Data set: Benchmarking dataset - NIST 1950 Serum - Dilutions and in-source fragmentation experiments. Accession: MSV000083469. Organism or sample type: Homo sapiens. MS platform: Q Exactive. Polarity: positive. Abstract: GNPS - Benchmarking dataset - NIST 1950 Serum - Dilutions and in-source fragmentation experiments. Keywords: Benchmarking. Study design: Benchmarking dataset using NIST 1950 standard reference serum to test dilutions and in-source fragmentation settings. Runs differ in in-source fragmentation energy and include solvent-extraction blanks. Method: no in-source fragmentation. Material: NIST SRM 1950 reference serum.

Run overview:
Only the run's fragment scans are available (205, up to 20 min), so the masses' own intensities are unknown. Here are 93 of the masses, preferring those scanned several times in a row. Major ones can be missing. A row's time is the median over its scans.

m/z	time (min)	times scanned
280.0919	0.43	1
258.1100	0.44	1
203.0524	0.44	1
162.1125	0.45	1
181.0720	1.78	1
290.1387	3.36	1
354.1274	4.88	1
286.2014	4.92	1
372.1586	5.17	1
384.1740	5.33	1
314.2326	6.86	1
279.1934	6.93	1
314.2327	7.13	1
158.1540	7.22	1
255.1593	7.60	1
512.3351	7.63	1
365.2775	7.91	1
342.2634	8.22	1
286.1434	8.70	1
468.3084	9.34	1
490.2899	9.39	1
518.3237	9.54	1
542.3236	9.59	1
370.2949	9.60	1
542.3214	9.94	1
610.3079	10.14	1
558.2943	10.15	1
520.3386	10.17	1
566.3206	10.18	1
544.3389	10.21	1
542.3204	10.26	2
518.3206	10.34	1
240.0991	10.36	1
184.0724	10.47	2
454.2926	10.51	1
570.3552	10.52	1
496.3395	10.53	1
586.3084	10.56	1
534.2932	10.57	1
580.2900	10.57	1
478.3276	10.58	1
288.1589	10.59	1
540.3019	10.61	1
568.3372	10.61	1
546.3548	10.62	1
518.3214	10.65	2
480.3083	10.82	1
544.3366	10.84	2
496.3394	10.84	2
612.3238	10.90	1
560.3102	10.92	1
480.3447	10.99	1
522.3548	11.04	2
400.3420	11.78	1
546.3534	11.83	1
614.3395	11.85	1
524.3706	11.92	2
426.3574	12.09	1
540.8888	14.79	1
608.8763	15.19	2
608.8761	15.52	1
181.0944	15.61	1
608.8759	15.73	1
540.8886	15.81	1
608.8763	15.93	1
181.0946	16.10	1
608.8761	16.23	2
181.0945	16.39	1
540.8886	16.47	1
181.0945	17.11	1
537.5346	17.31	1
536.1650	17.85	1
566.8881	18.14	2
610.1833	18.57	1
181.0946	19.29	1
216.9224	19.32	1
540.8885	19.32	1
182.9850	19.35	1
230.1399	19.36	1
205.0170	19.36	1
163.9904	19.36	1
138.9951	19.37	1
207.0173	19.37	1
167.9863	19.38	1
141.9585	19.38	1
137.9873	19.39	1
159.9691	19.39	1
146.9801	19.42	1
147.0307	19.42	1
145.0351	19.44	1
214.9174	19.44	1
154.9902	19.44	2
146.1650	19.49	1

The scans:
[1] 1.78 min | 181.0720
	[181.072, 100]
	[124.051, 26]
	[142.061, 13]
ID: [M+H]+ of C7H8N4O2, probably Theophylline, Cn1c(=O)c2[nH]cnc2n(C)c1=O. Class: Imidazopyrimidines.
Peaks: 124.051 = C5H6N3O+ loss of C2H3NO; 142.061 = C5H8N3O2+ loss of C2HN; 181.072 = precursor
Possible structures for C7H8N4O2 [M+H]+ (probability): Theophylline, Cn1c(=O)c2[nH]cnc2n(C)c1=O, p=75%; Paraxanthine, Cn1c(O)nc2ncn(C)c2c1=O, p=9%; 1,9-dimethyl-3H-purine-2,6-dione, Cn1c(=O)[nH]c2c(ncn2C)c1=O, p=4%; something else, p=12%

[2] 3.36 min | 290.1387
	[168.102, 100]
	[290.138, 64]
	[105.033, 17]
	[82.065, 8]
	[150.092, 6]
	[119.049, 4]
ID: Benzoylecgonine, C16H19NO4, [M+H]+, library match (level 2). SMILES CN1C2CCC1C(C(=O)O)C(OC(=O)c1ccccc1)C2. Belongs to Benzenoids > Benzene and substituted derivatives.
Peaks: 82.065 = C5H8N+; 105.033 = C7H5O+ benzoyl; 119.049 = C8H7O+ loss of C8H13NO3; 150.092 = C9H12NO+ loss of C7H8O3; 168.102 = C9H14NO2+ loss of C7H6O2; 290.138 = precursor

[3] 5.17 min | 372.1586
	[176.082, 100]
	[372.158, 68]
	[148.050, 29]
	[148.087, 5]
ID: Best structure, with high confidence: Trazodone, O=c1n(CCCN2CCN(c3cccc(Cl)c3)CC2)nc2ccccn12 (C19H22ClN5O, [M+H]+). Class: Diazinanes.
Peaks: 148.050 = C7H6N3O+; 148.087 = C8H10N3+; 176.082 = C9H10N3O+ loss of C10H13ClN2; 372.158 = precursor
Possible structures for C19H22ClN5O [M+H]+ (probability): Trazodone, O=c1n(CCCN2CCN(c3cccc(Cl)c3)CC2)nc2ccccn12, p=100%; something else, p=0%

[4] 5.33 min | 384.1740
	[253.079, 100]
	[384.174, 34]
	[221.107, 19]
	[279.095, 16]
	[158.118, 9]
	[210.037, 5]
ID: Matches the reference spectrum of Quetiapine. Formula C21H25N3O2S, ion [M+H]+, structure OCCOCCN1CCN(C2=Nc3ccccc3Sc3ccccc32)CC1. A positional isomer or stereoisomer could give the same spectrum. Class: Benzothiazepines.
Peaks: 158.118 = C8H16NO2+; 210.037 = C13H8NS+ loss of C8H18N2O2; 221.107 = C15H13N2+ loss of C6H13NO2S; 253.079 = C15H13N2S+ loss of C6H13NO2; 279.095 = C17H15N2S+ loss of C4H11NO2; 384.174 = precursor

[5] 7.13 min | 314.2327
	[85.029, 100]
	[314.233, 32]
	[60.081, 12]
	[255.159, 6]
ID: CAR 10:1, C17H31NO4, [M+H]+; acylcarnitine by its class-specific fragments.
Peaks: 60.081 = C3H10N+; 85.029 = C4H5O2+; 255.159 = C14H23O4+ loss of C3H9N; 314.233 = precursor

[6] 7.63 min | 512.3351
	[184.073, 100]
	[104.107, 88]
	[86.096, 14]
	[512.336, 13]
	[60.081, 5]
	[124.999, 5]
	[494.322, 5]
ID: Tentatively the lipid LPC 16:0;O (C24H50NO8P, [M+H]+).
Peaks: 60.081 = C3H10N+; 86.096 = C5H12N+; 104.107 = C5H14NO+; 124.999 = C2H6O4P+; 184.073 = C5H15NO4P+; 512.336 = precursor

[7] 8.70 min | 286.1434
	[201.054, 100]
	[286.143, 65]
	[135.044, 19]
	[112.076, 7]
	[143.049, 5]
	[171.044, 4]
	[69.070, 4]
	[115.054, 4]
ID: C17H19NO3, seen as [M+H]+. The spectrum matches Piperine, N1(C(=O)C=CC=Cc2ccc3c(c2)OCO3)CCCCC1 (MSI level 2). Compound class: Alkaloids and derivatives.
Peaks: 69.070 = C5H9+; 112.076 = C6H10NO+ loss of C11H10O2; 115.054 = C9H7+ loss of C8H13NO3; 135.044 = C8H7O2+ loss of C9H13NO; 143.049 = C10H7O+ loss of C7H13NO2; 171.044 = C11H7O2+ loss of C6H13NO; 201.054 = C12H9O3+ loss of C5H11N; 286.143 = precursor

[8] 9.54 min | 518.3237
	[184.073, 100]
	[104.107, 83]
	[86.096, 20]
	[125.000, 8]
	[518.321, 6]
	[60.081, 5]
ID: Lipid: LPC 18:3 (C26H48NO7P, [M+H]+).
Peaks: 60.081 = C3H10N+; 86.096 = C5H12N+; 104.107 = C5H14NO+; 125.000 = C2H6O4P+; 184.073 = C5H15NO4P+; 518.321 = precursor

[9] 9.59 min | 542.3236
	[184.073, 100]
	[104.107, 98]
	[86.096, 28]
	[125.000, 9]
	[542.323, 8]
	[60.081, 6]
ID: Level 3: LPC 20:5 | C28H48NO7P | [M+H]+. The chain is known only by its carbons and double bonds.
Peaks: 60.081 = C3H10N+; 86.096 = C5H12N+; 104.107 = C5H14NO+; 125.000 = C2H6O4P+; 184.073 = C5H15NO4P+; 542.323 = precursor

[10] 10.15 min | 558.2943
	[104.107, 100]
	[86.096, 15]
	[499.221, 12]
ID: Tentatively the lipid LPC 18:2 (C26H50NO7P, [M+K]+).
Peaks: 86.096 = C5H12N+; 104.107 = C5H14NO+; 499.221 = C23H41KO7P+ loss of C3H9N

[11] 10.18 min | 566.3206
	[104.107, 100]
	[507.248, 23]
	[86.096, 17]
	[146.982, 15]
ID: Tentatively the lipid LPC 20:4 (C28H50NO7P, [M+Na]+).
Peaks: 86.096 = C5H12N+; 104.107 = C5H14NO+; 146.982 = C2H5NaO4P+; 507.248 = C25H41NaO7P+ loss of C3H9N

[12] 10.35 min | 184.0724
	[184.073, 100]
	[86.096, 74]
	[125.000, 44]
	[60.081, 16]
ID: [M]+ of C5H15NO4P, probably Phosphocholine, C[N+](C)(C)CCOP(=O)([O-])O.
Peaks: 60.081 = C3H10N+ protonated trimethylamine; 86.096 = C5H12N+ loss of H3PO4; 125.000 = C2H6O4P+ loss of C3H9N; 184.073 = precursor
Possible structures for C5H14NO4P [M]+ (probability): Phosphocholine, C[N+](C)(C)CCOP(=O)([O-])O, p=83%; something else, p=17%

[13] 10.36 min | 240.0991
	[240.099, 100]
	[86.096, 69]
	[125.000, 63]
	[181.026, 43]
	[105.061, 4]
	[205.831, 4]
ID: Tentatively C[N+](C)(C)CCOP(=O)(O)OCCC=O or a related isomer (C8H19NO5P, [M]+). Class: Organic phosphoric acids and derivatives.
Peaks: 86.096 = C5H12N+ loss of C3H7O5P; 125.000 = C2H6O4P+ loss of C6H13NO; 181.026 = C5H10O5P+ loss of C3H9N; 240.099 = precursor

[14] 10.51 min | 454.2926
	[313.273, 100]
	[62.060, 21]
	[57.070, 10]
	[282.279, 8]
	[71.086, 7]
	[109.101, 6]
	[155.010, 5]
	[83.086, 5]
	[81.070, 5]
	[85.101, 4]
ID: LPE 16:0, C21H44NO7P, [M+H]+; lysophosphatidylethanolamine by its class-specific fragments. Branching and the place of the chain on the backbone are not determined.
Peaks: 57.070 = C4H9+; 62.060 = C2H8NO+; 71.086 = C5H11+; 81.070 = C6H9+; 83.086 = C6H11+; 85.101 = C6H13+; 109.101 = C8H13+; 155.010 = C3H8O5P+; 282.279 = C18H36NO+ loss of C3H9O6P; 313.273 = C19H37O3+ loss of C2H8NO4P

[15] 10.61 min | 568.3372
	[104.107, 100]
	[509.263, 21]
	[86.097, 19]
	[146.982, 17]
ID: Tentatively the lipid LPC 20:3 (C28H52NO7P, [M+Na]+).
Peaks: 86.097 = C5H12N+; 104.107 = C5H14NO+; 146.982 = C2H5NaO4P+; 509.263 = C25H43NaO7P+ loss of C3H9N

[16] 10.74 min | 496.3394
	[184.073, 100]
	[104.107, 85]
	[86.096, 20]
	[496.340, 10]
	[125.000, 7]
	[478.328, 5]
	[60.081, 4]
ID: [M+H]+ of LPC 16:0, C24H50NO7P (rule-based lipid annotation). Branching and the place of the chain on the backbone are not determined.
Peaks: 60.081 = C3H10N+; 86.096 = C5H12N+; 104.107 = C5H14NO+; 125.000 = C2H6O4P+; 184.073 = C5H15NO4P+; 478.328 = C24H49NO6P+ loss of H2O; 496.340 = precursor

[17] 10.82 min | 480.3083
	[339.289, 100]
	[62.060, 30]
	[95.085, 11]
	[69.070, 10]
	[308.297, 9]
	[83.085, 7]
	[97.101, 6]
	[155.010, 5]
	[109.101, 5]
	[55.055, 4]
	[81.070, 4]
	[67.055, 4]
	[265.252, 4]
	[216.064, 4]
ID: LPE 18:1, C23H46NO7P, [M+H]+; lysophosphatidylethanolamine by its class-specific fragments. Double-bond position and branching are not determined.
Peaks: 55.055 = C4H7+; 62.060 = C2H8NO+; 67.055 = C5H7+; 69.070 = C5H9+; 81.070 = C6H9+; 83.085 = C6H11+; 95.085 = C7H11+; 97.101 = C7H13+; 109.101 = C8H13+; 155.010 = C3H8O5P+; 265.252 = C18H33O+; 339.289 = C21H39O3+ loss of C2H8NO4P

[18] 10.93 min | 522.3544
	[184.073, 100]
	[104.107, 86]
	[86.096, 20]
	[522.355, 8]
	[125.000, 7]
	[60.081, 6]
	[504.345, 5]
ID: LPC 18:1, C26H52NO7P, [M+H]+; lysophosphatidylcholine by its class-specific fragments.
Peaks: 60.081 = C3H10N+; 86.096 = C5H12N+; 104.107 = C5H14NO+; 125.000 = C2H6O4P+; 184.073 = C5H15NO4P+; 504.345 = C26H51NO6P+ loss of H2O; 522.355 = precursor

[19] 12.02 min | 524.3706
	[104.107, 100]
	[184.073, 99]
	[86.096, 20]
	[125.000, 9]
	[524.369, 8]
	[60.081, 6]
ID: LPC 18:0, C26H54NO7P, [M+H]+; lysophosphatidylcholine by its class-specific fragments.
Peaks: 60.081 = C3H10N+; 86.096 = C5H12N+; 104.107 = C5H14NO+; 125.000 = C2H6O4P+; 184.073 = C5H15NO4P+; 524.369 = precursor

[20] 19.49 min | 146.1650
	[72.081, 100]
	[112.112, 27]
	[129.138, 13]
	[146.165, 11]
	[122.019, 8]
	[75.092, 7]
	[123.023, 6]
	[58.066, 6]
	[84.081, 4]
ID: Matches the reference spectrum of spermidine. Formula C7H19N3, ion [M+H]+, structure NCCCCNCCCN. Compound class: Organic nitrogen compounds / Organonitrogen compounds.
Peaks: 58.066 = C3H8N+ loss of C4H12N2; 72.081 = C4H10N+ loss of C3H10N2; 75.092 = C3H11N2+ loss of C4H9N; 129.138 = C7H17N2+ loss of NH3; 146.165 = precursor

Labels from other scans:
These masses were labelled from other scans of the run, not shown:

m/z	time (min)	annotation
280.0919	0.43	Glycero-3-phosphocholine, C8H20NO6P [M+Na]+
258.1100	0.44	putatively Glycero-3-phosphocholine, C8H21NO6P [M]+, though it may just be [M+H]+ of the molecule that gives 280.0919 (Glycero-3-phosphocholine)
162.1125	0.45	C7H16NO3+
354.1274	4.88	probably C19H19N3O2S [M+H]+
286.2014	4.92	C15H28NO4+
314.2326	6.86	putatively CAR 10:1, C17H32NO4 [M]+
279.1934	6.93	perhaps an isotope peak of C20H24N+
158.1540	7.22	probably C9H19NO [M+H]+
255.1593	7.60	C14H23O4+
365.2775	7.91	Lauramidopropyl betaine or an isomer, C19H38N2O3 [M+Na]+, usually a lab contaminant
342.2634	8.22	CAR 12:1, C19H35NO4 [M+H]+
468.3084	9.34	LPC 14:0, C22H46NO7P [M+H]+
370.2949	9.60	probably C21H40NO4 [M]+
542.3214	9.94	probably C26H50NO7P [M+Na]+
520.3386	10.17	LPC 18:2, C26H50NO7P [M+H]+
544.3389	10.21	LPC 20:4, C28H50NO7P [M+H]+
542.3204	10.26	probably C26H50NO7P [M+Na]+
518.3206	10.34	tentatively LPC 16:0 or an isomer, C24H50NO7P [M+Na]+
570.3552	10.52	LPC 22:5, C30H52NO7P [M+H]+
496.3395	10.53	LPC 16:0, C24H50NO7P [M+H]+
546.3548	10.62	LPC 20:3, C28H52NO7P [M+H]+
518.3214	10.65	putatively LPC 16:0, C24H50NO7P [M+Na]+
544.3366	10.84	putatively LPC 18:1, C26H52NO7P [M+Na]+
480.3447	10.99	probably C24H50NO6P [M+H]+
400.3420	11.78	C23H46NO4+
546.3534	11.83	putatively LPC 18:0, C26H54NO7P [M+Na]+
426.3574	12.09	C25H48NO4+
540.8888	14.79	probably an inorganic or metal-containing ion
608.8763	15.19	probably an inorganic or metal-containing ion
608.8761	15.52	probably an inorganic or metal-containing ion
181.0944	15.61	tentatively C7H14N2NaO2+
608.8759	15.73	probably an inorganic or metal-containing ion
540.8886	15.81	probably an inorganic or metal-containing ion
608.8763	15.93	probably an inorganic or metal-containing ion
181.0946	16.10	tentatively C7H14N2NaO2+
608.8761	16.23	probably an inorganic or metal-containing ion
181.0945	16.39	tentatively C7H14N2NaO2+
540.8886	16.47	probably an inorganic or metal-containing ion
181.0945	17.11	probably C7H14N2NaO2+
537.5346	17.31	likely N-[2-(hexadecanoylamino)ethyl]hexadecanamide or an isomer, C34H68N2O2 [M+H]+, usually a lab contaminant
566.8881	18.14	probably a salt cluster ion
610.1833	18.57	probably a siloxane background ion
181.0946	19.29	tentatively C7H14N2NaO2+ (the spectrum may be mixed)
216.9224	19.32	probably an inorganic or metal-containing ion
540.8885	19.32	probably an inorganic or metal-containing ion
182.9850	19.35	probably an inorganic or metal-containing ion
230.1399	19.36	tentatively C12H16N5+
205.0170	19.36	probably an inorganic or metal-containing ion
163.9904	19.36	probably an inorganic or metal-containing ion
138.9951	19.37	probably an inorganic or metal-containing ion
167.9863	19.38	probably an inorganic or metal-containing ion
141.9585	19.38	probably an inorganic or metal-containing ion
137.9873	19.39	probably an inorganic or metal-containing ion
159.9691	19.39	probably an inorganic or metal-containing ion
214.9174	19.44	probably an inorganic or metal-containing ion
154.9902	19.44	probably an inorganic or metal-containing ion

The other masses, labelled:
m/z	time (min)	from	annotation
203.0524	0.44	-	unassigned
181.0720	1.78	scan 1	likely Theophylline, C7H8N4O2 [M+H]+
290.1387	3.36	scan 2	putatively Benzoylecgonine, C16H19NO4 [M+H]+
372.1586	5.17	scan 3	Trazodone, C19H22ClN5O [M+H]+
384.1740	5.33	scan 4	putatively Quetiapine, C21H25N3O2S [M+H]+
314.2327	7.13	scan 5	CAR 10:1, C17H31NO4 [M+H]+
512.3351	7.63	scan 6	tentatively LPC 16:0;O, C24H50NO8P [M+H]+
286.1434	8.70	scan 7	putatively Piperine, C17H19NO3 [M+H]+
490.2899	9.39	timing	probably [M+Na]+ of the molecule that gives 468.3084 (LPC 14:0)
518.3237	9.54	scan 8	LPC 18:3, C26H48NO7P [M+H]+
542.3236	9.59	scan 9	LPC 20:5, C28H48NO7P [M+H]+
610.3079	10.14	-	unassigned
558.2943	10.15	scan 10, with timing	probably [M+K]+ of the molecule that gives 520.3386 (LPC 18:2)
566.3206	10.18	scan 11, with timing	probably [M+Na]+ of the molecule that gives 544.3389 (LPC 20:4)
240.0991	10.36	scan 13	tentatively C[N+](C)(C)CCOP(=O)(O)OCCC=O or an isomer, C8H19NO5P [M]+
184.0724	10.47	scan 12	likely Phosphocholine, C5H15NO4P [M]+
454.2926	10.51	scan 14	LPE 16:0, C21H44NO7P [M+H]+
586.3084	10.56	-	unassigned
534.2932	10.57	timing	probably [M+K]+ of the molecule that gives 518.3214 (putatively LPC 16:0)
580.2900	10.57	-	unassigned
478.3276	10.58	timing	probably [M+H-H2O]+ of the molecule that gives 496.3395 (LPC 16:0)
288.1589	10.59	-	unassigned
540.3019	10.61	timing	probably [M+2Na-H]+ of the molecule that gives 496.3395 (LPC 16:0)
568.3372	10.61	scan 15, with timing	probably [M+Na]+ of the molecule that gives 546.3548 (LPC 20:3)
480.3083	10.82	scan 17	LPE 18:1, C23H46NO7P [M+H]+
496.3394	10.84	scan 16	LPC 16:0, C24H50NO7P [M+H]+
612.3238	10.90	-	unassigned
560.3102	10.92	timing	probably [M+K]+ of the molecule that gives 544.3366 (putatively LPC 18:1)
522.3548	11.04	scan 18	LPC 18:1, C26H52NO7P [M+H]+
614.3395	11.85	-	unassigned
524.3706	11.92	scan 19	LPC 18:0, C26H54NO7P [M+H]+
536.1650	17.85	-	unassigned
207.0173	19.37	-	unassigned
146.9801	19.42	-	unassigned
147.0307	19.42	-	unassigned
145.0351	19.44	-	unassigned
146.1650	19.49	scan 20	putatively spermidine, C7H19N3 [M+H]+

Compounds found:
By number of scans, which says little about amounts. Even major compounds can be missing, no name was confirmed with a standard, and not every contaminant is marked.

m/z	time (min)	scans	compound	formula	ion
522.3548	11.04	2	LPC 18:1	C26H52NO7P	[M+H]+
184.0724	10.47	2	likely Phosphocholine	C5H15NO4P	[M]+
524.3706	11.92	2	LPC 18:0	C26H54NO7P	[M+H]+
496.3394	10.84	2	LPC 16:0	C24H50NO7P	[M+H]+
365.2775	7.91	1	Lauramidopropyl betaine or an isomer, usually a lab contaminant	C19H38N2O3	[M+Na]+
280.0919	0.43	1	Glycero-3-phosphocholine	C8H20NO6P	[M+Na]+
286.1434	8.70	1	putatively Piperine	C17H19NO3	[M+H]+
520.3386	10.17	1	LPC 18:2	C26H50NO7P	[M+H]+
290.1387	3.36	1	putatively Benzoylecgonine	C16H19NO4	[M+H]+
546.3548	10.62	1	LPC 20:3	C28H52NO7P	[M+H]+
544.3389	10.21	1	LPC 20:4	C28H50NO7P	[M+H]+
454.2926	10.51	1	LPE 16:0	C21H44NO7P	[M+H]+
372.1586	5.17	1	Trazodone	C19H22ClN5O	[M+H]+
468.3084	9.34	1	LPC 14:0	C22H46NO7P	[M+H]+
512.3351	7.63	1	tentatively LPC 16:0;O	C24H50NO8P	[M+H]+
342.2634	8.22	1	CAR 12:1	C19H35NO4	[M+H]+
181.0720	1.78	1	likely Theophylline	C7H8N4O2	[M+H]+
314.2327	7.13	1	CAR 10:1	C17H31NO4	[M+H]+
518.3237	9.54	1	LPC 18:3	C26H48NO7P	[M+H]+
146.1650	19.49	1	putatively spermidine	C7H19N3	[M+H]+
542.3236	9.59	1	LPC 20:5	C28H48NO7P	[M+H]+
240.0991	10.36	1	tentatively C[N+](C)(C)CCOP(=O)(O)OCCC=O or an isomer	C8H19NO5P	[M]+
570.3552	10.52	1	LPC 22:5	C30H52NO7P	[M+H]+
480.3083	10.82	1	LPE 18:1	C23H46NO7P	[M+H]+
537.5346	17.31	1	likely N-[2-(hexadecanoylamino)ethyl]hexadecanamide or an isomer, usually a lab contaminant	C34H68N2O2	[M+H]+
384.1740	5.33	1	putatively Quetiapine	C21H25N3O2S	[M+H]+